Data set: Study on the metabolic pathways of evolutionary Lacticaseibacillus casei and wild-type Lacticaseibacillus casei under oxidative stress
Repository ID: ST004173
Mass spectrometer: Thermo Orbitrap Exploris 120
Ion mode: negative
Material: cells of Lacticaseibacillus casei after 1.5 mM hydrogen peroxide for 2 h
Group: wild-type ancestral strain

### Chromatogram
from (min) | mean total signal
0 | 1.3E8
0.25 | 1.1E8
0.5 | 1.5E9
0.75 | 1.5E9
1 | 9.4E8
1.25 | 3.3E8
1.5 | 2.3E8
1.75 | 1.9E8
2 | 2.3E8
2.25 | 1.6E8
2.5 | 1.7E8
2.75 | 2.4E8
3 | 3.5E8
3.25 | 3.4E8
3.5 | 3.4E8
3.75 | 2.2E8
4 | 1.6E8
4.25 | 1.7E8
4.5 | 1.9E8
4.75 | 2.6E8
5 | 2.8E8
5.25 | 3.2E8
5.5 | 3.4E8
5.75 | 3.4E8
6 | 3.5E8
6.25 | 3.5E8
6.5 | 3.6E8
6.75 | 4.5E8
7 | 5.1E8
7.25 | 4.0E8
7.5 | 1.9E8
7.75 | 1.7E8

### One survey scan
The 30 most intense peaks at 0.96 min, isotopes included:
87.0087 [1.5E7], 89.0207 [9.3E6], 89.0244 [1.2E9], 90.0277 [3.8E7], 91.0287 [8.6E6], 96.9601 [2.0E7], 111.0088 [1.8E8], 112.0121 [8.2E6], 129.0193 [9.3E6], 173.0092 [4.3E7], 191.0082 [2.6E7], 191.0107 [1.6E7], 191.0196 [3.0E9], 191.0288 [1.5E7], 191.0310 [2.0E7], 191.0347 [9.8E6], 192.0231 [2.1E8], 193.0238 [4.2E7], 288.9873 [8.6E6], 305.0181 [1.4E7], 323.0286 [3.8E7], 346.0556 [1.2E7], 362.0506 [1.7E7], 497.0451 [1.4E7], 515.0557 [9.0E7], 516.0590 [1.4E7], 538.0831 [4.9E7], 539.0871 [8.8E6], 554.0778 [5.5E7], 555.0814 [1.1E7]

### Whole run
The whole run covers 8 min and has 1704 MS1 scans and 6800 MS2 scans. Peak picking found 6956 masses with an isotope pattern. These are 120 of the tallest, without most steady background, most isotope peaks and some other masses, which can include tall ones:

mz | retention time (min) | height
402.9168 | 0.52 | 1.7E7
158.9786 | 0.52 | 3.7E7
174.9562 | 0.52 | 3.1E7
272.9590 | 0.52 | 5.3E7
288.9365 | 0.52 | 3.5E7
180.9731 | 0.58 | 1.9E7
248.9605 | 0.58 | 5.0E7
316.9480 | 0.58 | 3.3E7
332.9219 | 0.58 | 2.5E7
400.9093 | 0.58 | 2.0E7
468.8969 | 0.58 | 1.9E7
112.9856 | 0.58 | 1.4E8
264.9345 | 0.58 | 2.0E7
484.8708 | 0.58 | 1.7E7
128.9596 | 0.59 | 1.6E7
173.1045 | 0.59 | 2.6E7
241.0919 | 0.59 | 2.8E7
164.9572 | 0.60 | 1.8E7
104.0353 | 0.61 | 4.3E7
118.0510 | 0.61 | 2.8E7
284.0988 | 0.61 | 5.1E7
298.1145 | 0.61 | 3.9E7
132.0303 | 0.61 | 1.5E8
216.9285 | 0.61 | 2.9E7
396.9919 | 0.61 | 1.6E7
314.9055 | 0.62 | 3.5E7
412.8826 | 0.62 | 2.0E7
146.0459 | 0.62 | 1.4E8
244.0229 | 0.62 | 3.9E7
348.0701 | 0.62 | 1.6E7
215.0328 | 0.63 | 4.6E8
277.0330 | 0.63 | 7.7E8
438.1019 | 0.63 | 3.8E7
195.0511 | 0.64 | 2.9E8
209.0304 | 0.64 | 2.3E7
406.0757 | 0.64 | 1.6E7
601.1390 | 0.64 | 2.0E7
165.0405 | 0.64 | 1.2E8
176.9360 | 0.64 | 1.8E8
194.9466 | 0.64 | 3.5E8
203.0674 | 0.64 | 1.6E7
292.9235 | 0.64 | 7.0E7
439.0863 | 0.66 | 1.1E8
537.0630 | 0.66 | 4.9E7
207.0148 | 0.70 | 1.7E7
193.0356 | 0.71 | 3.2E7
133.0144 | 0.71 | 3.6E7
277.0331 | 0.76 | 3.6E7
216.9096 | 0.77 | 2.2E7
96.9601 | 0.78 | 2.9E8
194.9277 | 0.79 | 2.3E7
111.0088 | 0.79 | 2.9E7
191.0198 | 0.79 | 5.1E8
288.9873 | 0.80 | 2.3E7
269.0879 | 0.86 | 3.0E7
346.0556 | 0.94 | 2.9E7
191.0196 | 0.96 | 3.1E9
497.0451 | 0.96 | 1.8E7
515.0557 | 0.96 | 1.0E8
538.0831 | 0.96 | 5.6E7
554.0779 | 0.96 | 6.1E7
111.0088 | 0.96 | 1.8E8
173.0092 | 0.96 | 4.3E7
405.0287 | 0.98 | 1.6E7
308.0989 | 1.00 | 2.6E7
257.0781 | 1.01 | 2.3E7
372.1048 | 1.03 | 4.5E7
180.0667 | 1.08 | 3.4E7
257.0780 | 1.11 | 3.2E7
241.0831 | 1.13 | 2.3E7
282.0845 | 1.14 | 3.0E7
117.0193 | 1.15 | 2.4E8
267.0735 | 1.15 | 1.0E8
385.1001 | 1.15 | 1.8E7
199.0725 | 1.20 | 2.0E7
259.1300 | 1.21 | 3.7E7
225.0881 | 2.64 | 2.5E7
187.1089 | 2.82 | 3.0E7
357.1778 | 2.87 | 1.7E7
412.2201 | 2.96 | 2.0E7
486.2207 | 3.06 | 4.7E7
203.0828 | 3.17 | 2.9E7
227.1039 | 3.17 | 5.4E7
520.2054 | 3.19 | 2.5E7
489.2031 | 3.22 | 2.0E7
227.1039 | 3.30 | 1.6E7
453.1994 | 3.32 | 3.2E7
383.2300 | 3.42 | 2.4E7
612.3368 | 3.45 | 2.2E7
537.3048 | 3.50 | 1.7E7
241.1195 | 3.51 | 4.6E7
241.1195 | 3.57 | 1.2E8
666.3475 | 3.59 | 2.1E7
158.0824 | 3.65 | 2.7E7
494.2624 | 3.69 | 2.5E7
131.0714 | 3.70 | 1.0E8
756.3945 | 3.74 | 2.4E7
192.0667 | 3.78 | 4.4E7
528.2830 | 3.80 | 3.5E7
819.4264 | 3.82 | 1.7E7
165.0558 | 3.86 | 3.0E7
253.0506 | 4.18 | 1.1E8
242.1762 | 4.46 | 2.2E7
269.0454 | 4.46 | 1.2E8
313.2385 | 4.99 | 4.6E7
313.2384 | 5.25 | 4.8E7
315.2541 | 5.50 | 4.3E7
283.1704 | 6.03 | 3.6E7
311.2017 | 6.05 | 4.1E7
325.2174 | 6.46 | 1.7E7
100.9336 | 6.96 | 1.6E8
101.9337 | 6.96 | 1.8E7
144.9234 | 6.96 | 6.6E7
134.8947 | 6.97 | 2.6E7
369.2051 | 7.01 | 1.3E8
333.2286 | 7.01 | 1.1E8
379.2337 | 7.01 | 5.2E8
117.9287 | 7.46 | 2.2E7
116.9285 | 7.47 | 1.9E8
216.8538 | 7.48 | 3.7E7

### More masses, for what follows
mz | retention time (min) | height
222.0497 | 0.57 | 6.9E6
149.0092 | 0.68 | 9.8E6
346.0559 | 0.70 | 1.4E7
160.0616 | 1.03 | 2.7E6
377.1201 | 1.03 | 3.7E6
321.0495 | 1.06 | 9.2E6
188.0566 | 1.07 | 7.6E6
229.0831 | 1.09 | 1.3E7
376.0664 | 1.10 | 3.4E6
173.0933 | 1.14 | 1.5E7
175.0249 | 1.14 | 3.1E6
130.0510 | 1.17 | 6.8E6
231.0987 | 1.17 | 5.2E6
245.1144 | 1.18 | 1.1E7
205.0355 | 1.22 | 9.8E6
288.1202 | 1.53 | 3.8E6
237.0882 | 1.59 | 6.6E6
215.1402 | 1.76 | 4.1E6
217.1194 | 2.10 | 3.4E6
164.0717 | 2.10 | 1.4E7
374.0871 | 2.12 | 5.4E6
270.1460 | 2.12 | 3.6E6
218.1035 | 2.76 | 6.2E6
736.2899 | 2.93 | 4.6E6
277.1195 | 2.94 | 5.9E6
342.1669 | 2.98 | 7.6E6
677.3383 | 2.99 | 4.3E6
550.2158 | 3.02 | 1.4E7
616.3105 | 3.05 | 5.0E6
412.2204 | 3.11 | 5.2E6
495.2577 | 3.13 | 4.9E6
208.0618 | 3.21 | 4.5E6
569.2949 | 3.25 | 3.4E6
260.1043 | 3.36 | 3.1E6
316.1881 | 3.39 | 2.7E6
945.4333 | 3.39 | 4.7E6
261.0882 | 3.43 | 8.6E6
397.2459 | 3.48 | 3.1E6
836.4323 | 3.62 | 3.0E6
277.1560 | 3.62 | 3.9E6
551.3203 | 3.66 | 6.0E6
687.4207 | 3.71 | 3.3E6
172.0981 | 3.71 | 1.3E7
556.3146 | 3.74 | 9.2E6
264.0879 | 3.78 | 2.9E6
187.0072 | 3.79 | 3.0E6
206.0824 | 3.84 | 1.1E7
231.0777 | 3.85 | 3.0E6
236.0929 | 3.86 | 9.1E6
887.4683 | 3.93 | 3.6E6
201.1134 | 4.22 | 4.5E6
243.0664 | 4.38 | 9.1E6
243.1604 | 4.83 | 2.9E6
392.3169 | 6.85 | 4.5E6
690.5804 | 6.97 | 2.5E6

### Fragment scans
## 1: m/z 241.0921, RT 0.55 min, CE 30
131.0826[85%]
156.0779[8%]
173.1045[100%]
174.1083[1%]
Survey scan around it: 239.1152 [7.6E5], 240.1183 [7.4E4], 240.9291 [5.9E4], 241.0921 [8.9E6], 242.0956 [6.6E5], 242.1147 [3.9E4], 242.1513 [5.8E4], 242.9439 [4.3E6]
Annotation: Likely Arginine, NC(N)=NCCCC(N)C(=O)O (C6H14N4O2, [M-H+HCOONa]-). (p = 0.77). Class: Carboxylic acids and derivatives. This ion alone may not settle the call.
Assigned peaks:
- 131.0826 = C5H11N2O2- loss of C2H3N2NaO2
- 156.0779 = C6H10N3O2- loss of CH4NNaO2
- 173.1045 = C6H13N4O2- loss of CHNaO2

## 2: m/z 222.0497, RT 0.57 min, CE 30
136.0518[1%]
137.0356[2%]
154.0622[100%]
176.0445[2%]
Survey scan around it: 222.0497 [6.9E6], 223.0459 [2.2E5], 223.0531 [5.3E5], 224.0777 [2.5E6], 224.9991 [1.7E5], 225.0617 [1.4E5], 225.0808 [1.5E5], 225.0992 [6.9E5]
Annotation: Likely histidine, NC(Cc1c[nH]cn1)C(=O)O (C6H9N3O2, [M-H+HCOONa]-). (p = 0.81). Class: Carboxylic acids and derivatives. This ion alone may not settle the call.
Assigned peaks:
- 154.0622 = C6H8N3O2- loss of CHNaO2

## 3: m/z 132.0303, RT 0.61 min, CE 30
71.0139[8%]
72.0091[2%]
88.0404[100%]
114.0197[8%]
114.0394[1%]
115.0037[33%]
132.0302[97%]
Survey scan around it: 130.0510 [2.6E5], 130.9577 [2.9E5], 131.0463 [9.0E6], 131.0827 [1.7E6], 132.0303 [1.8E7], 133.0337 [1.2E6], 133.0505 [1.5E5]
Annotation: [M-H]- of C4H7NO4: Aspartic acid, NC(CC(=O)O)C(=O)O. (p = 0.97). Class: Carboxylic acids and derivatives.
Possible structures for C4H7NO4 [M-H]- (probability):
- Aspartic acid, NC(CC(=O)O)C(=O)O: 0.97
- none of these: 0.03
Assigned peaks:
- 71.0139 = C3H3O2- loss of CH3NO2
- 88.0404 = C3H6NO2- loss of CO2
- 114.0197 = C4H4NO3- loss of H2O
- 115.0037 = C4H3O4- loss of NH3
- 132.0302 = C4H6NO4- (precursor)

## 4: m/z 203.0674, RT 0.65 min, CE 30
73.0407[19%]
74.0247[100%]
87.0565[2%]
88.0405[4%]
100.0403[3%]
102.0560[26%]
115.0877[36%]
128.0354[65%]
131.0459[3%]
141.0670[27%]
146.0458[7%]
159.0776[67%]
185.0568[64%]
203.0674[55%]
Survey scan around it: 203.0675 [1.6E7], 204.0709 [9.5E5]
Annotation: Likely glycyl-glutamate, NCC(=O)NC(CCC(=O)O)C(=O)O or a close isomer (C7H12N2O5, [M-H]-). (p = 0.77). Class: Carboxylic acids and derivatives.
Assigned peaks:
- 73.0407 = C2H5N2O- loss of C5H6O4
- 74.0247 = C2H4NO2- loss of C5H7NO3
- 88.0405 = C3H6NO2- loss of C4H5NO3
- 102.0560 = C4H8NO2- loss of C3H3NO3
- 115.0877 = C5H11N2O- loss of C2O4
- 128.0354 = C5H6NO3- loss of C2H5NO2
- 141.0670 = C6H9N2O2- loss of CH2O3
- 146.0458 = C5H8NO4- loss of C2H3NO
- 159.0776 = C6H11N2O3- loss of CO2
- 185.0568 = C7H9N2O4- loss of H2O
- 203.0674 = C7H11N2O5- (precursor)

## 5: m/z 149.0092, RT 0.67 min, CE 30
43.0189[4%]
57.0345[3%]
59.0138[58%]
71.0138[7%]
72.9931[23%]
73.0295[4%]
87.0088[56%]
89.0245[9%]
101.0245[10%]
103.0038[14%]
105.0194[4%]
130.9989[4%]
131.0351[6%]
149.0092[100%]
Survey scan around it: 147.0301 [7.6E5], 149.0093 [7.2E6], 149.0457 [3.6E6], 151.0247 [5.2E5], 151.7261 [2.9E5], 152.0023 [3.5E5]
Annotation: Putatively Tartaric acid (C4H6O6, [M-H]-): O=C(O)C(O)C(O)C(=O)O. (Organic oxygen compounds / Organooxygen compounds).
Assigned peaks:
- 43.0189 = C2H3O- loss of C2H2O5
- 59.0138 = C2H3O2- acetate or sugar cross-ring ion
- 72.9931 = C2HO3- loss of C2H4O3
- 87.0088 = C3H3O3- loss of CH2O3
- 103.0038 = C3H3O4- loss of CH2O2
- 105.0194 = C3H5O4- loss of CO2
- 130.9989 = C4H3O5- loss of H2O
- 149.0092 = C4H5O6- (precursor)

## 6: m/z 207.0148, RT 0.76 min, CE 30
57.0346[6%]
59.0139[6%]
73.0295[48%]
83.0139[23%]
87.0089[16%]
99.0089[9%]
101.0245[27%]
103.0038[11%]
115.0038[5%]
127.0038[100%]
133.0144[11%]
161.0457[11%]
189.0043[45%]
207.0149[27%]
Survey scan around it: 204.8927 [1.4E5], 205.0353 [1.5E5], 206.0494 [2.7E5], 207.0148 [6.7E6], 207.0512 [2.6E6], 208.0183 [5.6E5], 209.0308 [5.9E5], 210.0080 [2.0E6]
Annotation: [M-H]- of C6H8O8; best candidate, uncertain: Hydroxycitric acid, O=C(O)CC(O)(C(=O)O)C(O)C(=O)O. (p = 0.52). Class: Carboxylic acids and derivatives.
Possible structures for C6H8O8 [M-H]- (probability):
- Hydroxycitric acid, O=C(O)CC(O)(C(=O)O)C(O)C(=O)O: 0.52
- 2,3-dihydroxypropane-1,1,3-tricarboxylic acid, O=C(O)C(O)C(O)C(C(=O)O)C(=O)O: 0.04
- 1,3-dihydroxypropane-1,2,3-tricarboxylic acid, O=C(O)C(O)C(C(=O)O)C(O)C(=O)O: 0.04
- O=C(O)C(O)C(O)C1(O)OC1C(=O)O: 0.04
- none of these: 0.36
Assigned peaks:
- 57.0346 = C3H5O- loss of C3H2O7
- 59.0139 = C2H3O2- loss of C4H4O6
- 73.0295 = C3H5O2- loss of C3H2O6
- 83.0139 = C4H3O2- loss of C2H4O6
- 87.0089 = C3H3O3- loss of C3H4O5
- 99.0089 = C4H3O3- loss of C2H4O5
- 101.0245 = C4H5O3- loss of C2H2O5
- 103.0038 = C3H3O4- loss of C3H4O4
- 115.0038 = C4H3O4- loss of C2H4O4
- 127.0038 = C5H3O4- loss of CH4O4
- 133.0144 = C4H5O5- loss of C2H2O3
- 189.0043 = C6H5O7- loss of H2O
- 207.0149 = C6H7O8- (precursor)

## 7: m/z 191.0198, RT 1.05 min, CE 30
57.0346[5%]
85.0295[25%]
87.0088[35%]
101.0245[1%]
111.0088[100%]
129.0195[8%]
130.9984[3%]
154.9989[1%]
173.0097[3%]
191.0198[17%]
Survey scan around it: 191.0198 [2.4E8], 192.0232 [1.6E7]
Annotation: Citric acid, C6H8O7, [M-H]-, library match (level 2). SMILES C(C(=O)O)C(O)(CC(=O)O)C(=O)O.
Assigned peaks:
- 57.0346 = C3H5O- loss of C3H2O6
- 85.0295 = C4H5O2- loss of C2H2O5
- 87.0088 = C3H3O3- loss of C3H4O4
- 101.0245 = C4H5O3- loss of C2H2O4
- 111.0088 = C5H3O3- loss of CH4O4
- 129.0195 = C5H5O4- loss of CH2O3
- 130.9984 = C4H3O5- (piece *C(O)(CC(=O)O)C(=O)O)
- 173.0097 = C6H5O6- loss of H2O
- 191.0198 = C6H7O7- (precursor)

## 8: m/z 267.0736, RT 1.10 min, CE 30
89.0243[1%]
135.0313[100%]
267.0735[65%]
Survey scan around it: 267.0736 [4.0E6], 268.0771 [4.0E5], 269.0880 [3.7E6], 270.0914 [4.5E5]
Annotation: [M-H]- of C10H12N4O5; best candidate, uncertain: Inosine, O=c1nc[nH]c2c1ncn2C1OC(CO)C(O)C1O. (p = 0.61).
Possible structures for C10H12N4O5 [M-H]- (probability):
- Inosine, O=c1nc[nH]c2c1ncn2C1OC(CO)C(O)C1O: 0.61
- none of these: 0.39
Assigned peaks:
- 135.0313 = C5H3N4O- loss of C5H8O4
- 267.0735 = C10H11N4O5- (precursor)

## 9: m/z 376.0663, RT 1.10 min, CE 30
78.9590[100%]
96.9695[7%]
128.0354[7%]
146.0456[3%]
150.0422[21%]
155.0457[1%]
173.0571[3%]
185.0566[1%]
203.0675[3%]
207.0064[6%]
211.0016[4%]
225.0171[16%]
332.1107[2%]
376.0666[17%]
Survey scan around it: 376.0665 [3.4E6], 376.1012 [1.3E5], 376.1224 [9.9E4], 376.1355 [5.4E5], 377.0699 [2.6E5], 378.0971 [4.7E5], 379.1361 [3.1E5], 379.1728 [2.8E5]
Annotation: Tentatively COC1C(COP(=O)(O)O)OC(n2cnc3c(=O)[nH]c(N)nc32)C1O or a related isomer (C11H16N5O8P, [M-H]-). (p = 0.51).
Assigned peaks:
- 78.9590 = O3P-
- 96.9695 = H2O4P-
- 128.0354 = C5H6NO3-
- 150.0422 = C5H4N5O-
- 207.0064 = C6H8O6P- loss of C5H7N5O2
- 225.0171 = C6H10O7P- loss of C5H5N5O
- 376.0666 = C11H15N5O8P- (precursor)

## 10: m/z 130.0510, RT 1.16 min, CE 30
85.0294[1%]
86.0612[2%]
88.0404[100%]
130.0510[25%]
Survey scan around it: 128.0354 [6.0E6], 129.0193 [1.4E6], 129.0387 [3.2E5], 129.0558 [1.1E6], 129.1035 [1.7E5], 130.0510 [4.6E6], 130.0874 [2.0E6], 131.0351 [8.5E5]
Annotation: [M-H]- of C5H9NO3; best candidate, uncertain: N-acetylalanine, CC(=O)NC(C)C(=O)O. (p = 0.50). Class: Carboxylic acids and derivatives.
Possible structures for C5H9NO3 [M-H]- (probability):
- N-acetylalanine, CC(=O)NC(C)C(=O)O: 0.50
- N-Acetyl-beta-alanine, CC(=O)NCCC(=O)O: 0.17
- none of these: 0.33
Assigned peaks:
- 88.0404 = C3H6NO2- loss of C2H2O
- 130.0510 = C5H8NO3- (precursor)

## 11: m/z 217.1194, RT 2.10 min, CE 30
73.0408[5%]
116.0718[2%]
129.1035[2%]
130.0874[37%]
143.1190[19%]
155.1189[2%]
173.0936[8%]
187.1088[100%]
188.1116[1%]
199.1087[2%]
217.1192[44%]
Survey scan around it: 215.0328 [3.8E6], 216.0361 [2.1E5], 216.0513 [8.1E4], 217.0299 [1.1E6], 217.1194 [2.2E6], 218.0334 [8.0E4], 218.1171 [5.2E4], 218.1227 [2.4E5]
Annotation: Likely Serylleucine, CC(C)CC(NC(=O)C(N)CO)C(=O)O or a close isomer (C9H18N2O4, [M-H]-). (p = 0.71).
Possible structures for C9H18N2O4 [M-H]- (probability):
- Serylleucine, CC(C)CC(NC(=O)C(N)CO)C(=O)O: 0.39
- Ser-Ile, CCC(C)C(NC(=O)C(N)CO)C(=O)O: 0.12
- none of these: 0.49
Assigned peaks:
- 73.0408 = C2H5N2O- loss of C7H12O3
- 130.0874 = C6H12NO2- loss of C3H5NO2
- 143.1190 = C7H15N2O- loss of C2H2O3
- 173.0936 = C7H13N2O3- loss of C2H4O
- 187.1088 = C8H15N2O3- loss of CH2O
- 217.1192 = C9H17N2O4- (precursor)

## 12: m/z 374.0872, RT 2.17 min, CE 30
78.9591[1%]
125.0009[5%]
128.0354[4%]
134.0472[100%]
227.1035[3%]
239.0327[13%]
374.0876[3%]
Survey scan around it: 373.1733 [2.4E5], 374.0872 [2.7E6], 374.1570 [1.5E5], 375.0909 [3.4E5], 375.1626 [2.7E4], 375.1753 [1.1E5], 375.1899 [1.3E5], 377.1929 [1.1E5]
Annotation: Tentatively CCOP(=O)(O)OCC1OC(n2cnc3c(N)ncnc32)C(O)C1O or a related isomer (C12H18N5O7P, [M-H]-). (p = 0.51). Class: Purine nucleotides.
Possible structures for C12H18N5O7P [M-H]- (probability):
- CCOP(=O)(O)OCC1OC(n2cnc3c(N)ncnc32)C(O)C1O: 0.15
- CCOP(=O)(O)OC1C(CO)OC(n2cnc3c(N)ncnc32)C1O (in silico): 0.11
- CCOP(=O)(O)OC1C(O)C(CO)OC1n1cnc2c(N)ncnc21 (in silico): 0.04
- none of these: 0.70
Assigned peaks:
- 125.0009 = C2H6O4P-
- 134.0472 = C5H4N5-
- 239.0327 = C7H12O7P- loss of C5H5N5
- 374.0876 = C12H17N5O7P- (precursor)

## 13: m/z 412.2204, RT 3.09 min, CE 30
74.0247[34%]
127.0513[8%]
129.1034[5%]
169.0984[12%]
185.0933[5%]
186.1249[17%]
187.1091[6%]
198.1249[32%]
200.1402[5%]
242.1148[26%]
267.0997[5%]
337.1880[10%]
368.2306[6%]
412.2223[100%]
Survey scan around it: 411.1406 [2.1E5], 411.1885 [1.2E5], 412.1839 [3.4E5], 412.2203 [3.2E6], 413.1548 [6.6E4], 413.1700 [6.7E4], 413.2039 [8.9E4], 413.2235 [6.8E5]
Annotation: Tentatively CCC(C)C(N)C(=O)N1CCCC1C(=O)NC(C)C(=O)NCC(=O)NCC(=O)O or a related isomer (C18H31N5O6, [M-H]-). (p = 0.51).
Assigned peaks:
- 74.0247 = C2H4NO2-
- 127.0513 = C5H7N2O2-
- 129.1034 = C6H13N2O-
- 169.0984 = C8H13N2O2-
- 185.0933 = C8H13N2O3-
- 186.1249 = C8H16N3O2-
- 187.1091 = C8H15N2O3-
- 198.1249 = C9H16N3O2-
- 200.1402 = C9H18N3O2-
- 242.1148 = C10H16N3O4- loss of C8H14N2O2
- 267.0997 = C12H15N2O5- loss of C6H15N3O
- 337.1880 = C16H25N4O4- loss of C2H5NO2
- 368.2306 = C17H30N5O4- loss of CO2
- 412.2223 = C18H30N5O6- (precursor)

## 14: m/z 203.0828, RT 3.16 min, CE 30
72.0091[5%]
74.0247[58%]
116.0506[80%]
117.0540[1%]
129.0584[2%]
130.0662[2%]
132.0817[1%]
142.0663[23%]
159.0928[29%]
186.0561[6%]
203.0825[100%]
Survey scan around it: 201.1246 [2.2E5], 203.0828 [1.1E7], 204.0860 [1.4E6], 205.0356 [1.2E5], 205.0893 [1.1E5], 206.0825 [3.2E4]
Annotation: C11H12N2O2, seen as [M-H]-. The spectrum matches Tryptophan, NC(Cc1c[nH]c2ccccc12)C(=O)O (MSI level 2). Compound class: Organoheterocyclic compounds > Indoles and derivatives.
Assigned peaks:
- 72.0091 = C2H2NO2- loss of C9H9N
- 74.0247 = C2H4NO2- glycinate
- 116.0506 = C8H6N- (piece *c1c[nH]c2ccccc12)
- 142.0663 = C10H8N- loss of CH3NO2
- 159.0928 = C10H11N2- loss of CO2
- 186.0561 = C11H8NO2- loss of NH3
- 203.0825 = C11H11N2O2- (precursor)

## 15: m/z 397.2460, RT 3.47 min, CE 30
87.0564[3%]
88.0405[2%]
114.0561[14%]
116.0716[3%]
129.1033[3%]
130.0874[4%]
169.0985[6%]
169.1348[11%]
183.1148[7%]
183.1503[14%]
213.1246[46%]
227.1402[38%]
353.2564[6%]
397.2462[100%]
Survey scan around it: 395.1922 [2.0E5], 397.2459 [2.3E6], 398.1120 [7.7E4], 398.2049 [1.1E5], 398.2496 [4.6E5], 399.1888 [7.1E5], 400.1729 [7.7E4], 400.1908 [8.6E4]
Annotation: Tentatively CCC(C)C(NC(=O)C1CCCN1C(=O)C(NC(=O)C(C)N)C(C)C)C(=O)O or a related isomer (C19H34N4O5, [M-H]-). (p = 0.52). Class: Polypeptides.
Possible structures for C19H34N4O5 [M-H]- (probability):
- CCC(C)C(NC(=O)C1CCCN1C(=O)C(NC(=O)C(C)N)C(C)C)C(=O)O: 0.07
- CCC(C)C(NC(=O)C(C)N)C(=O)N1CCCC1C(=O)NC(C(=O)O)C(C)C (in silico): 0.04
- CCC(C)C(N)C(=O)NC(C)C(=O)N1CCCC1C(=O)NC(C(=O)O)C(C)C (in silico): 0.03
- none of these: 0.86
Assigned peaks:
- 87.0564 = C3H7N2O-
- 114.0561 = C5H8NO2-
- 116.0716 = C5H10NO2-
- 129.1033 = C6H13N2O-
- 130.0874 = C6H12NO2-
- 169.0985 = C8H13N2O2-
- 169.1348 = C9H17N2O-
- 183.1148 = C9H15N2O2-
- 183.1503 = C10H19N2O-
- 213.1246 = C10H17N2O3- loss of C9H16N2O2
- 227.1402 = C11H19N2O3- loss of C8H14N2O2
- 353.2564 = C18H33N4O3- loss of CO2
- 397.2462 = C19H33N4O5- (precursor)

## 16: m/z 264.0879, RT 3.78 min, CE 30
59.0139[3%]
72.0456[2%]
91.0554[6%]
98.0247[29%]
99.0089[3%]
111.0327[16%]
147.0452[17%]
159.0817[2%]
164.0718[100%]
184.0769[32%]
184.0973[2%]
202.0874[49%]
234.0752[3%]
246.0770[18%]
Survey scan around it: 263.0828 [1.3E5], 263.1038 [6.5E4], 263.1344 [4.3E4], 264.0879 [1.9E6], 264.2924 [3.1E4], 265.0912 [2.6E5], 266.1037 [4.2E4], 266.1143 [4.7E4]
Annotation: [M-H]- of C13H15NO5; best candidate, uncertain: N-succinyl-phenylalanine, O=C(O)CCC(=O)NC(Cc1ccccc1)C(=O)O. (p = 0.69). Class: Carboxylic acids and derivatives.
Possible structures for C13H15NO5 [M-H]- (probability):
- N-succinyl-phenylalanine, O=C(O)CCC(=O)NC(Cc1ccccc1)C(=O)O: 0.69
- none of these: 0.31
Assigned peaks:
- 91.0554 = C7H7- loss of C6H7NO5
- 98.0247 = C4H4NO2- loss of C9H10O3
- 111.0327 = C5H5NO2-•
- 147.0452 = C9H7O2- loss of C4H7NO3
- 164.0718 = C9H10NO2- loss of C4H4O3
- 184.0769 = C12H10NO- loss of CH4O4
- 202.0874 = C12H12NO2- loss of CH2O3
- 246.0770 = C13H12NO4- loss of H2O

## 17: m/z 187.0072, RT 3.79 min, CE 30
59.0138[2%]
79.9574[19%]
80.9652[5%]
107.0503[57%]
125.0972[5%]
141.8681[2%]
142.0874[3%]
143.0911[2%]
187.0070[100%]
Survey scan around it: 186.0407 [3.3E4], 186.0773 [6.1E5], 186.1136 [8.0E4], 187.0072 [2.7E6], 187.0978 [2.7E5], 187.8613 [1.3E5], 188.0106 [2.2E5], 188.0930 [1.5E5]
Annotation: Likely p-Cresol sulfate, Cc1ccc(OS(=O)(=O)O)cc1 (C7H8O4S, [M-H]-). (p = 0.73).
Possible structures for C7H8O4S [M-H]- (probability):
- p-Cresol sulfate, Cc1ccc(OS(=O)(=O)O)cc1: 0.73
- o-cresol sulfate, Cc1ccccc1OS(=O)(=O)O: 0.05
- none of these: 0.22
Assigned peaks:
- 80.9652 = HO3S- loss of C7H6O
- 107.0503 = C7H7O- (piece *Oc1ccc(C)cc1)
- 187.0070 = C7H7O4S- (precursor)

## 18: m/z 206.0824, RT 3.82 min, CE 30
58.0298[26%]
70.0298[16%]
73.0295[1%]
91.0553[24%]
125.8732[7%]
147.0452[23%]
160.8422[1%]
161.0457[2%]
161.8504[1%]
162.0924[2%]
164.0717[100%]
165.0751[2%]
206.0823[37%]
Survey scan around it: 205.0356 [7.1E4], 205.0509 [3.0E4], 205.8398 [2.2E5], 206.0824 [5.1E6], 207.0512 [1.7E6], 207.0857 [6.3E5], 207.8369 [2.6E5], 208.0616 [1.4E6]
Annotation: C11H13NO3, seen as [M-H]-. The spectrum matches N-acetylphenylalanine, CC(=O)NC(Cc1ccccc1)C(=O)O (MSI level 2).
Assigned peaks:
- 58.0298 = C2H4NO- loss of C9H8O2
- 70.0298 = C3H4NO- loss of C8H8O2
- 91.0553 = C7H7- (piece *Cc1ccccc1)
- 147.0452 = C9H7O2- (piece *C(Cc1ccccc1)C(=O)O)
- 164.0717 = C9H10NO2- loss of C2H2O
- 206.0823 = C11H12NO3- (precursor)

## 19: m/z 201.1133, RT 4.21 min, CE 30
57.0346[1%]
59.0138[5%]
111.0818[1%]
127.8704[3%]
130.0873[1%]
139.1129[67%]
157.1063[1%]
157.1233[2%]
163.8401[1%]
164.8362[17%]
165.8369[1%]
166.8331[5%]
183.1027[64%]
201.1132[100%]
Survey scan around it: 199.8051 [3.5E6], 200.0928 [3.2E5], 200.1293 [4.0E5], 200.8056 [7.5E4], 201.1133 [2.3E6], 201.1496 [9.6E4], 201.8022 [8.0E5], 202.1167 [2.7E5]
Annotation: Putatively Sebacic acid (C10H18O4, [M-H]-): O=C(O)CCCCCCCCC(=O)O Lipid shorthand: FA 10:1;O2. Class: Lipids and lipid-like molecules / Fatty Acyls.
Assigned peaks:
- 57.0346 = C3H5O- loss of C7H12O3
- 111.0818 = C7H11O- loss of C3H6O3
- 139.1129 = C9H15O- loss of CH2O3
- 157.1233 = C9H17O2- loss of CO2
- 183.1027 = C10H15O3- loss of H2O
- 201.1132 = C10H17O4- (precursor)

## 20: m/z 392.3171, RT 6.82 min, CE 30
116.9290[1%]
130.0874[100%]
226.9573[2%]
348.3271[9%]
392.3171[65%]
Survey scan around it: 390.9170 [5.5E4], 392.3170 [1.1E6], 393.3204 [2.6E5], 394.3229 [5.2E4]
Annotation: Likely the lipid FA 18:2 amide of leucine (C24H43NO3, [M-H]-). (p = 0.78).
Assigned peaks:
- 130.0874 = C6H12NO2-
- 348.3271 = C23H42NO- loss of CO2
- 392.3171 = C24H42NO3- (precursor)

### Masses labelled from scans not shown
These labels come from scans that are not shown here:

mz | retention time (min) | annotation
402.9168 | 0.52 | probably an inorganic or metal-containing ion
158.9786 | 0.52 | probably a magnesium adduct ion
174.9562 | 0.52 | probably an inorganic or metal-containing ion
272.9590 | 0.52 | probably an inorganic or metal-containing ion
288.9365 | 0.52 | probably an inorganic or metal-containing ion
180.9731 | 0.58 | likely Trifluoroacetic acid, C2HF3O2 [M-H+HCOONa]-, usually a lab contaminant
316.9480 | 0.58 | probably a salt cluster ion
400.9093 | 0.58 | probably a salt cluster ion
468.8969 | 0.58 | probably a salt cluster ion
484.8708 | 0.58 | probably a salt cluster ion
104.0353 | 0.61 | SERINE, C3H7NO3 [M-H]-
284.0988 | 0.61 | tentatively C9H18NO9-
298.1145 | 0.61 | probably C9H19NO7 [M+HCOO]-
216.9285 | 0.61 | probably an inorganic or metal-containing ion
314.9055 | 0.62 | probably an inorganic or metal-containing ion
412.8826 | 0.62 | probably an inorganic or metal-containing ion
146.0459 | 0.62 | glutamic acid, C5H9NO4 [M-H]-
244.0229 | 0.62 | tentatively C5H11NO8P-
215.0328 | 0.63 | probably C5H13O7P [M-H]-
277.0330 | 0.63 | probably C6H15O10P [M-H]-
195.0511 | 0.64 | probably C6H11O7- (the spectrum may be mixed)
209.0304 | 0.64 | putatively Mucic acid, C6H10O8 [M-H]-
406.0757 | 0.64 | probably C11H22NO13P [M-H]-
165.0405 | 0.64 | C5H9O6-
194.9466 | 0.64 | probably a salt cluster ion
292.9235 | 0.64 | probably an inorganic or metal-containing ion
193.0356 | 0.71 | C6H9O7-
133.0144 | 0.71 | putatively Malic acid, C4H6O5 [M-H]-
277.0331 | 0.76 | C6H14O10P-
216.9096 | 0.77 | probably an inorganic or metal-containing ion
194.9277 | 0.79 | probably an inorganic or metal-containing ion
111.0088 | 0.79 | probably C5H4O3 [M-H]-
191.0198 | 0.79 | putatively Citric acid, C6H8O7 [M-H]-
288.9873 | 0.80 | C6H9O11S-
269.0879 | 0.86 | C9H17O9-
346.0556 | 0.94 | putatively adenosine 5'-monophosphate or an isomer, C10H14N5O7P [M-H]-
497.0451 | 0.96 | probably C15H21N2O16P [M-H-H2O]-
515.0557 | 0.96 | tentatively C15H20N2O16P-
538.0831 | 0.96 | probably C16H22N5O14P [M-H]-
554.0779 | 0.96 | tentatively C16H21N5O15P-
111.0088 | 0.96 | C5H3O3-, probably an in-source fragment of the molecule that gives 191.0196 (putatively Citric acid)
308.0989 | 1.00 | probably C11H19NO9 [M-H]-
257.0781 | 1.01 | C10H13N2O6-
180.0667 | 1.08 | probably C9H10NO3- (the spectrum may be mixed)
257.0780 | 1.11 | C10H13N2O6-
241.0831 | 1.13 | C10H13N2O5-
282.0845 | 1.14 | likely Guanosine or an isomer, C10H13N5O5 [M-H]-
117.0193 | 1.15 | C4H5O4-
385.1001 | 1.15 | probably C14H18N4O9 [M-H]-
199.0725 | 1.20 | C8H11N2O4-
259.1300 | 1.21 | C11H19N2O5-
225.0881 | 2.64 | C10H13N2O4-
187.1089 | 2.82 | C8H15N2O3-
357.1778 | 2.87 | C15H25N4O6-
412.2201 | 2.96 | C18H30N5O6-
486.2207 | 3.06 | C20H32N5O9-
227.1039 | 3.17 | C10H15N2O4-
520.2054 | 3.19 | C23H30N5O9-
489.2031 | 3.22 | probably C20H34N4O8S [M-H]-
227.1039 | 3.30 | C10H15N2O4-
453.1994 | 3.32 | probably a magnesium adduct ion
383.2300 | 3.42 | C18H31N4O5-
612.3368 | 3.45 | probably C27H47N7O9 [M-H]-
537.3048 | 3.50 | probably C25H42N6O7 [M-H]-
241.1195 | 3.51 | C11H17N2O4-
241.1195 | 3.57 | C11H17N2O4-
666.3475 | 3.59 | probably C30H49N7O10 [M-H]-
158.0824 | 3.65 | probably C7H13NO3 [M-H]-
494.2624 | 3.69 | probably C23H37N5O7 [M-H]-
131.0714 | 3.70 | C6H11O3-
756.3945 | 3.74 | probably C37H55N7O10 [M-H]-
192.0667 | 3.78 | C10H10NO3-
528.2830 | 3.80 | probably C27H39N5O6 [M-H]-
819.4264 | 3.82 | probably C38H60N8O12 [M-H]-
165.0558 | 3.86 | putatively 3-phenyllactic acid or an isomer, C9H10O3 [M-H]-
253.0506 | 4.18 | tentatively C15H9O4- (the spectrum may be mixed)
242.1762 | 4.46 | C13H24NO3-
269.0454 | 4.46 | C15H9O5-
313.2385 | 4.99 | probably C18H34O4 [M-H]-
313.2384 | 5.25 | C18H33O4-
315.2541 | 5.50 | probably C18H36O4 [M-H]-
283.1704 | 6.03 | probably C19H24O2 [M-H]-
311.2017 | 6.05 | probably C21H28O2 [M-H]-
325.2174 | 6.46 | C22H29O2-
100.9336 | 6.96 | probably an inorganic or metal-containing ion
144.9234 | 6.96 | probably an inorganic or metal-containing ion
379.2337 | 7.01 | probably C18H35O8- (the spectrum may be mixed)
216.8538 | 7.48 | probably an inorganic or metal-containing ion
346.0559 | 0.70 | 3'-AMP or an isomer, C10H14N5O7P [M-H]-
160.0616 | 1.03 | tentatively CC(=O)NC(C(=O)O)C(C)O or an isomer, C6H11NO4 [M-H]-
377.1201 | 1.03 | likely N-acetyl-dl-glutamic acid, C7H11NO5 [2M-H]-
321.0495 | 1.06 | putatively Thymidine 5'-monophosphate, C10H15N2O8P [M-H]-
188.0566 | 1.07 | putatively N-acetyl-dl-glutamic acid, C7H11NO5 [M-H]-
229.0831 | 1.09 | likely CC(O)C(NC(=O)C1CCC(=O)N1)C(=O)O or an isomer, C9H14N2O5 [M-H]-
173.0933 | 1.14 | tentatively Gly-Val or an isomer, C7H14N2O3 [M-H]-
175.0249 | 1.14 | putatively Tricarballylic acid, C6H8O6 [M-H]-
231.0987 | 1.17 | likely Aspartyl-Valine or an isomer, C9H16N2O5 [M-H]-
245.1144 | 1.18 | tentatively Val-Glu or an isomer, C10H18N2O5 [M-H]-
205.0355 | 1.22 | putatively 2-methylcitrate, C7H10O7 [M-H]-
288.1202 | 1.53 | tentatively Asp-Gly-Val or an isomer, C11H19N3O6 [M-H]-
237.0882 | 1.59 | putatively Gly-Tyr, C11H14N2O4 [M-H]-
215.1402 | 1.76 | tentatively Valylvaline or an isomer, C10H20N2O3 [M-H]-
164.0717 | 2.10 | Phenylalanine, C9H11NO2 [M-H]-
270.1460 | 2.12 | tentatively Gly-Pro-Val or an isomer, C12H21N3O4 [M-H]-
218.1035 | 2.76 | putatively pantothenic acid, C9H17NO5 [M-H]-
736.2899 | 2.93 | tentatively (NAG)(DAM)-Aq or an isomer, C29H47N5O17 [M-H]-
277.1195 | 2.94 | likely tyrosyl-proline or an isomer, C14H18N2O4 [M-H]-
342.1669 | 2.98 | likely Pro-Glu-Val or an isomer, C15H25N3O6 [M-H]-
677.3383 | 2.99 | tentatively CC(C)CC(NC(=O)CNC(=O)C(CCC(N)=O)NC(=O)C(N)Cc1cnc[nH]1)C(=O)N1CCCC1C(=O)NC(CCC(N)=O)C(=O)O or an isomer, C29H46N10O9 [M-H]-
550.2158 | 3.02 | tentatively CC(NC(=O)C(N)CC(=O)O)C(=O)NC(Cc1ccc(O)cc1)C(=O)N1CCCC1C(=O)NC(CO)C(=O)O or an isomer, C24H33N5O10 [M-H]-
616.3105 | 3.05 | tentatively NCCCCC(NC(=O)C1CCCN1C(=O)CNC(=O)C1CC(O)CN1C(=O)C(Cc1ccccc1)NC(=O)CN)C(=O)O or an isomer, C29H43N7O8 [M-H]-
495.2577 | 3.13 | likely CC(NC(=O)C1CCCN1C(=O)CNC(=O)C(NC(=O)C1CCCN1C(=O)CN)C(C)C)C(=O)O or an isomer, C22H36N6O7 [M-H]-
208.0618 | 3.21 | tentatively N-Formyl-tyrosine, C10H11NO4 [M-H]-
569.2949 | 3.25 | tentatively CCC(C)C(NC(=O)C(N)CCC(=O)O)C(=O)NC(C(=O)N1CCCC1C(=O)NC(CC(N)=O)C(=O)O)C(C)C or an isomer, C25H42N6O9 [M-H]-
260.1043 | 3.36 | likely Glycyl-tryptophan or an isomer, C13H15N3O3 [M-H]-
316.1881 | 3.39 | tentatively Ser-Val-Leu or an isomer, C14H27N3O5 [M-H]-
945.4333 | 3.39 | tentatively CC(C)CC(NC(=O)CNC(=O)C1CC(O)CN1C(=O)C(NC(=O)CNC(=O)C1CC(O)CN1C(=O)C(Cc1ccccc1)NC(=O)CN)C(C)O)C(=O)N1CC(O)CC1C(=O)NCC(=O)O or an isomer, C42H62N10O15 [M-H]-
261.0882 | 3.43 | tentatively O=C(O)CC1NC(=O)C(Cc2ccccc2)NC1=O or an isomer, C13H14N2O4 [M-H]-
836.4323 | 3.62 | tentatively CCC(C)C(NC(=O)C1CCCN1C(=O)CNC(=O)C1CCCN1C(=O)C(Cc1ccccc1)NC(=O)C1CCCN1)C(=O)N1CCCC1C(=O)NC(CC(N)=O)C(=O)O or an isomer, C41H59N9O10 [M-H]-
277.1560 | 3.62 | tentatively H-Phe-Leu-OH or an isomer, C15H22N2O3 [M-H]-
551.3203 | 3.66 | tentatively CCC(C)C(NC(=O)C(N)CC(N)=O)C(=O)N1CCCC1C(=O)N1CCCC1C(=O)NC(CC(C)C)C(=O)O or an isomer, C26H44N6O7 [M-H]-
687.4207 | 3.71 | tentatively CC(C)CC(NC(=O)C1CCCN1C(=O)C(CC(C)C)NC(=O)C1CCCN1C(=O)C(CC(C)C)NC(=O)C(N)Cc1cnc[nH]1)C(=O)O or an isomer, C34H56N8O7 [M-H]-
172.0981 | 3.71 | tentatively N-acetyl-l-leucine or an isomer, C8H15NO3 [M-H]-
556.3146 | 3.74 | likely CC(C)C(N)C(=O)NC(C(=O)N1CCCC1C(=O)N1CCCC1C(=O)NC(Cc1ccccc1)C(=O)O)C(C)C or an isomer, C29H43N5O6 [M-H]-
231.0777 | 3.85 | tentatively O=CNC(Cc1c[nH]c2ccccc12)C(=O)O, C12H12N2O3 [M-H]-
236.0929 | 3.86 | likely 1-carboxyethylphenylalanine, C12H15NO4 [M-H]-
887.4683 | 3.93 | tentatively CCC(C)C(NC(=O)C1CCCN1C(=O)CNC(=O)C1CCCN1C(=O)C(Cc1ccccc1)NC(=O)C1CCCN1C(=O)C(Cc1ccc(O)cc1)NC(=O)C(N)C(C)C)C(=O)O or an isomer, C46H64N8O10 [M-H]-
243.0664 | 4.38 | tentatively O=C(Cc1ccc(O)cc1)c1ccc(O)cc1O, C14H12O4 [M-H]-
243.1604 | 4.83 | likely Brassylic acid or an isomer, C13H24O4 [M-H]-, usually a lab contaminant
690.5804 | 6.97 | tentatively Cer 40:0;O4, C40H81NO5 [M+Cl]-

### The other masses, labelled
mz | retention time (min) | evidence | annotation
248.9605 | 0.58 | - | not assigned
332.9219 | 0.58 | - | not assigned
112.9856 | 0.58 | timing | probably [M-H]- of the molecule that gives 180.9731 (likely Trifluoroacetic acid), usually a lab contaminant
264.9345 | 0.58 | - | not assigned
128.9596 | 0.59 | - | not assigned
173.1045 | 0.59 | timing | probably [M-H]- of the molecule that gives 241.0919 (likely Arginine)
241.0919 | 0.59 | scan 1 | likely Arginine, C6H14N4O2 [M-H+HCOONa]-
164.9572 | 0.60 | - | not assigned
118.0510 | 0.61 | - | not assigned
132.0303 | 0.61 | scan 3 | Aspartic acid, C4H7NO4 [M-H]-
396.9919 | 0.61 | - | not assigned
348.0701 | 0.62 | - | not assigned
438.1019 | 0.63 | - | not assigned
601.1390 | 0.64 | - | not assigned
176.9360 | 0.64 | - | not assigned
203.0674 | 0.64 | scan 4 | likely glycyl-glutamate or an isomer, C7H12N2O5 [M-H]-
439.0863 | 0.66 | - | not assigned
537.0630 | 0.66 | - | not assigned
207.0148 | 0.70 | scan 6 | tentatively Hydroxycitric acid, C6H8O8 [M-H]-
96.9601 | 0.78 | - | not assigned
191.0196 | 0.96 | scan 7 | putatively Citric acid, C6H8O7 [M-H]-
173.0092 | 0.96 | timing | probably [M-H-H2O]- of the molecule that gives 191.0196 (putatively Citric acid)
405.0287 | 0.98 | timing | probably [2M+Na-2H]- of the molecule that gives 191.0196 (putatively Citric acid)
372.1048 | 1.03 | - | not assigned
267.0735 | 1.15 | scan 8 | tentatively Inosine, C10H12N4O5 [M-H]-
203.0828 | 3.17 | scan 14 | putatively Tryptophan, C11H12N2O2 [M-H]-
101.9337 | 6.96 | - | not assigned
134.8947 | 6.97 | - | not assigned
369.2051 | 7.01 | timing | probably [M+Cl]- of the molecule that gives 379.2337 (C17H34O6)
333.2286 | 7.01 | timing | probably [M-H]- of the molecule that gives 379.2337 (C17H34O6)
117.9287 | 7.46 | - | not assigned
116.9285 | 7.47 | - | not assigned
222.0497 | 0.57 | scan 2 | likely histidine, C6H9N3O2 [M-H+HCOONa]-
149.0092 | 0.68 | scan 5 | putatively Tartaric acid, C4H6O6 [M-H]-
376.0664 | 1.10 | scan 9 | tentatively COC1C(COP(=O)(O)O)OC(n2cnc3c(=O)[nH]c(N)nc32)C1O or an isomer, C11H16N5O8P [M-H]-
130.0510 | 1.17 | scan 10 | tentatively N-acetylalanine, C5H9NO3 [M-H]-
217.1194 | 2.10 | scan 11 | likely Serylleucine or an isomer, C9H18N2O4 [M-H]-
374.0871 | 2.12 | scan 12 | tentatively CCOP(=O)(O)OCC1OC(n2cnc3c(N)ncnc32)C(O)C1O or an isomer, C12H18N5O7P [M-H]-
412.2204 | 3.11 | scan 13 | tentatively CCC(C)C(N)C(=O)N1CCCC1C(=O)NC(C)C(=O)NCC(=O)NCC(=O)O or an isomer, C18H31N5O6 [M-H]-
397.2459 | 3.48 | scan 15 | tentatively CCC(C)C(NC(=O)C1CCCN1C(=O)C(NC(=O)C(C)N)C(C)C)C(=O)O or an isomer, C19H34N4O5 [M-H]-
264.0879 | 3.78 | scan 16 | tentatively N-succinyl-phenylalanine, C13H15NO5 [M-H]-
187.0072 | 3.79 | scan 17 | likely p-Cresol sulfate, C7H8O4S [M-H]-
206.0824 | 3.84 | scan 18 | putatively N-acetylphenylalanine, C11H13NO3 [M-H]-
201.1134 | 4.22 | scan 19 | putatively Sebacic acid, C10H18O4 [M-H]-
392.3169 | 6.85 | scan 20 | likely FA 18:2 amide of leucine, C24H43NO3 [M-H]-

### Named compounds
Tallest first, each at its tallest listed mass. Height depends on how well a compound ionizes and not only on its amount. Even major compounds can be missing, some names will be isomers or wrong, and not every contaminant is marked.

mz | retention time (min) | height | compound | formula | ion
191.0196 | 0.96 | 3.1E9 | putatively Citric acid | C6H8O7 | [M-H]-
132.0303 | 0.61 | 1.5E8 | Aspartic acid | C4H7NO4 | [M-H]-
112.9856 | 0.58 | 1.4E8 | likely Trifluoroacetic acid, usually a lab contaminant | C2HF3O2 | probably [M-H]-
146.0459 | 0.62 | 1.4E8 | glutamic acid | C5H9NO4 | [M-H]-
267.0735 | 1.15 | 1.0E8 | tentatively Inosine | C10H12N4O5 | [M-H]-
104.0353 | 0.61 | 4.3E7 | SERINE | C3H7NO3 | [M-H]-
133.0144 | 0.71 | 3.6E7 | putatively Malic acid | C4H6O5 | [M-H]-
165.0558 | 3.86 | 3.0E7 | putatively 3-phenyllactic acid or an isomer | C9H10O3 | [M-H]-
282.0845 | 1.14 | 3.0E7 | likely Guanosine or an isomer | C10H13N5O5 | [M-H]-
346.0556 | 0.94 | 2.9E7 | putatively adenosine 5'-monophosphate or an isomer | C10H14N5O7P | [M-H]-
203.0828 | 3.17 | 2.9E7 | putatively Tryptophan | C11H12N2O2 | [M-H]-
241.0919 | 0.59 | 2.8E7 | likely Arginine | C6H14N4O2 | [M-H+HCOONa]-
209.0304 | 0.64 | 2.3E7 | putatively Mucic acid | C6H10O8 | [M-H]-
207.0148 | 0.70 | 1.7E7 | tentatively Hydroxycitric acid | C6H8O8 | [M-H]-
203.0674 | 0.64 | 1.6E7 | likely glycyl-glutamate or an isomer | C7H12N2O5 | [M-H]-
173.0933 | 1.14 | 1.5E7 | tentatively Gly-Val or an isomer | C7H14N2O3 | [M-H]-
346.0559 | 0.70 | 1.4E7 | 3'-AMP or an isomer | C10H14N5O7P | [M-H]-
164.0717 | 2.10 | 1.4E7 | Phenylalanine | C9H11NO2 | [M-H]-
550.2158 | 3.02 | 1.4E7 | tentatively CC(NC(=O)C(N)CC(=O)O)C(=O)NC(Cc1ccc(O)cc1)C(=O)N1CCCC1C(=O)NC(CO)C(=O)O or an isomer | C24H33N5O10 | [M-H]-
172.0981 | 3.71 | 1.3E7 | tentatively N-acetyl-l-leucine or an isomer | C8H15NO3 | [M-H]-
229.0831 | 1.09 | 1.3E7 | likely CC(O)C(NC(=O)C1CCC(=O)N1)C(=O)O or an isomer | C9H14N2O5 | [M-H]-
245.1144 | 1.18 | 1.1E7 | tentatively Val-Glu or an isomer | C10H18N2O5 | [M-H]-
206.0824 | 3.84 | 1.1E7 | putatively N-acetylphenylalanine | C11H13NO3 | [M-H]-
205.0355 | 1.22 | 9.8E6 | putatively 2-methylcitrate | C7H10O7 | [M-H]-
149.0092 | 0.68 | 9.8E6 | putatively Tartaric acid | C4H6O6 | [M-H]-
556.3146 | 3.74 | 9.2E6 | likely CC(C)C(N)C(=O)NC(C(=O)N1CCCC1C(=O)N1CCCC1C(=O)NC(Cc1ccccc1)C(=O)O)C(C)C or an isomer | C29H43N5O6 | [M-H]-
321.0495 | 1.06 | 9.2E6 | putatively Thymidine 5'-monophosphate | C10H15N2O8P | [M-H]-
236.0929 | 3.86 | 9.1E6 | likely 1-carboxyethylphenylalanine | C12H15NO4 | [M-H]-
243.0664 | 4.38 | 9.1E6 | tentatively O=C(Cc1ccc(O)cc1)c1ccc(O)cc1O | C14H12O4 | [M-H]-
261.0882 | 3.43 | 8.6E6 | tentatively O=C(O)CC1NC(=O)C(Cc2ccccc2)NC1=O or an isomer | C13H14N2O4 | [M-H]-
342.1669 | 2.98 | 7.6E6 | likely Pro-Glu-Val or an isomer | C15H25N3O6 | [M-H]-
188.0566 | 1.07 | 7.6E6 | putatively N-acetyl-dl-glutamic acid | C7H11NO5 | [M-H]-
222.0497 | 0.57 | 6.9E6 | likely histidine | C6H9N3O2 | [M-H+HCOONa]-
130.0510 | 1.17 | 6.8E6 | tentatively N-acetylalanine | C5H9NO3 | [M-H]-
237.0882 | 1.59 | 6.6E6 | putatively Gly-Tyr | C11H14N2O4 | [M-H]-
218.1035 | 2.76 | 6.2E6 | putatively pantothenic acid | C9H17NO5 | [M-H]-
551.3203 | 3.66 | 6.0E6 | tentatively CCC(C)C(NC(=O)C(N)CC(N)=O)C(=O)N1CCCC1C(=O)N1CCCC1C(=O)NC(CC(C)C)C(=O)O or an isomer | C26H44N6O7 | [M-H]-
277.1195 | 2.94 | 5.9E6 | likely tyrosyl-proline or an isomer | C14H18N2O4 | [M-H]-
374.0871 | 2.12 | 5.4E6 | tentatively CCOP(=O)(O)OCC1OC(n2cnc3c(N)ncnc32)C(O)C1O or an isomer | C12H18N5O7P | [M-H]-
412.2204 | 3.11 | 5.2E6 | tentatively CCC(C)C(N)C(=O)N1CCCC1C(=O)NC(C)C(=O)NCC(=O)NCC(=O)O or an isomer | C18H31N5O6 | [M-H]-
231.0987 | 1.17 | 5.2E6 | likely Aspartyl-Valine or an isomer | C9H16N2O5 | [M-H]-
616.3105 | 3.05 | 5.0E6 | tentatively NCCCCC(NC(=O)C1CCCN1C(=O)CNC(=O)C1CC(O)CN1C(=O)C(Cc1ccccc1)NC(=O)CN)C(=O)O or an isomer | C29H43N7O8 | [M-H]-
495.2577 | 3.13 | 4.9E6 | likely CC(NC(=O)C1CCCN1C(=O)CNC(=O)C(NC(=O)C1CCCN1C(=O)CN)C(C)C)C(=O)O or an isomer | C22H36N6O7 | [M-H]-
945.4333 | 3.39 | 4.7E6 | tentatively CC(C)CC(NC(=O)CNC(=O)C1CC(O)CN1C(=O)C(NC(=O)CNC(=O)C1CC(O)CN1C(=O)C(Cc1ccccc1)NC(=O)CN)C(C)O)C(=O)N1CC(O)CC1C(=O)NCC(=O)O or an isomer | C42H62N10O15 | [M-H]-
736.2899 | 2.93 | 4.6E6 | tentatively (NAG)(DAM)-Aq or an isomer | C29H47N5O17 | [M-H]-
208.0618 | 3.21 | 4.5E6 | tentatively N-Formyl-tyrosine | C10H11NO4 | [M-H]-
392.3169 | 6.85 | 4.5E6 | likely FA 18:2 amide of leucine | C24H43NO3 | [M-H]-
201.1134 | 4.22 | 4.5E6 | putatively Sebacic acid | C10H18O4 | [M-H]-
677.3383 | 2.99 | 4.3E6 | tentatively CC(C)CC(NC(=O)CNC(=O)C(CCC(N)=O)NC(=O)C(N)Cc1cnc[nH]1)C(=O)N1CCCC1C(=O)NC(CCC(N)=O)C(=O)O or an isomer | C29H46N10O9 | [M-H]-
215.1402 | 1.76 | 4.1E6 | tentatively Valylvaline or an isomer | C10H20N2O3 | [M-H]-
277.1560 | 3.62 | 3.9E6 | tentatively H-Phe-Leu-OH or an isomer | C15H22N2O3 | [M-H]-
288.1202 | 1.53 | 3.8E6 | tentatively Asp-Gly-Val or an isomer | C11H19N3O6 | [M-H]-
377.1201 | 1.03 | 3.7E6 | likely N-acetyl-dl-glutamic acid | C7H11NO5 | [2M-H]-
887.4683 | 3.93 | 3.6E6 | tentatively CCC(C)C(NC(=O)C1CCCN1C(=O)CNC(=O)C1CCCN1C(=O)C(Cc1ccccc1)NC(=O)C1CCCN1C(=O)C(Cc1ccc(O)cc1)NC(=O)C(N)C(C)C)C(=O)O or an isomer | C46H64N8O10 | [M-H]-
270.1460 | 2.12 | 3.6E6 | tentatively Gly-Pro-Val or an isomer | C12H21N3O4 | [M-H]-
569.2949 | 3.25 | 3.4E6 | tentatively CCC(C)C(NC(=O)C(N)CCC(=O)O)C(=O)NC(C(=O)N1CCCC1C(=O)NC(CC(N)=O)C(=O)O)C(C)C or an isomer | C25H42N6O9 | [M-H]-
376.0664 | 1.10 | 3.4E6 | tentatively COC1C(COP(=O)(O)O)OC(n2cnc3c(=O)[nH]c(N)nc32)C1O or an isomer | C11H16N5O8P | [M-H]-
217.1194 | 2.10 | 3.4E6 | likely Serylleucine or an isomer | C9H18N2O4 | [M-H]-
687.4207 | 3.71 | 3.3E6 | tentatively CC(C)CC(NC(=O)C1CCCN1C(=O)C(CC(C)C)NC(=O)C1CCCN1C(=O)C(CC(C)C)NC(=O)C(N)Cc1cnc[nH]1)C(=O)O or an isomer | C34H56N8O7 | [M-H]-
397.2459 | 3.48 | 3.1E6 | tentatively CCC(C)C(NC(=O)C1CCCN1C(=O)C(NC(=O)C(C)N)C(C)C)C(=O)O or an isomer | C19H34N4O5 | [M-H]-
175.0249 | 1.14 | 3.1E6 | putatively Tricarballylic acid | C6H8O6 | [M-H]-
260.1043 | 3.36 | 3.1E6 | likely Glycyl-tryptophan or an isomer | C13H15N3O3 | [M-H]-
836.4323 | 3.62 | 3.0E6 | tentatively CCC(C)C(NC(=O)C1CCCN1C(=O)CNC(=O)C1CCCN1C(=O)C(Cc1ccccc1)NC(=O)C1CCCN1)C(=O)N1CCCC1C(=O)NC(CC(N)=O)C(=O)O or an isomer | C41H59N9O10 | [M-H]-
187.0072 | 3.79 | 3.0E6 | likely p-Cresol sulfate | C7H8O4S | [M-H]-
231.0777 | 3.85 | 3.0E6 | tentatively O=CNC(Cc1c[nH]c2ccccc12)C(=O)O | C12H12N2O3 | [M-H]-
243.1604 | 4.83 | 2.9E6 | likely Brassylic acid or an isomer, usually a lab contaminant | C13H24O4 | [M-H]-
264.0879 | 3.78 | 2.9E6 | tentatively N-succinyl-phenylalanine | C13H15NO5 | [M-H]-
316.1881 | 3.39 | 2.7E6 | tentatively Ser-Val-Leu or an isomer | C14H27N3O5 | [M-H]-
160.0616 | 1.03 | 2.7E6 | tentatively CC(=O)NC(C(=O)O)C(C)O or an isomer | C6H11NO4 | [M-H]-
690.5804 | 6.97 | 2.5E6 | tentatively Cer 40:0;O4 | C40H81NO5 | [M+Cl]-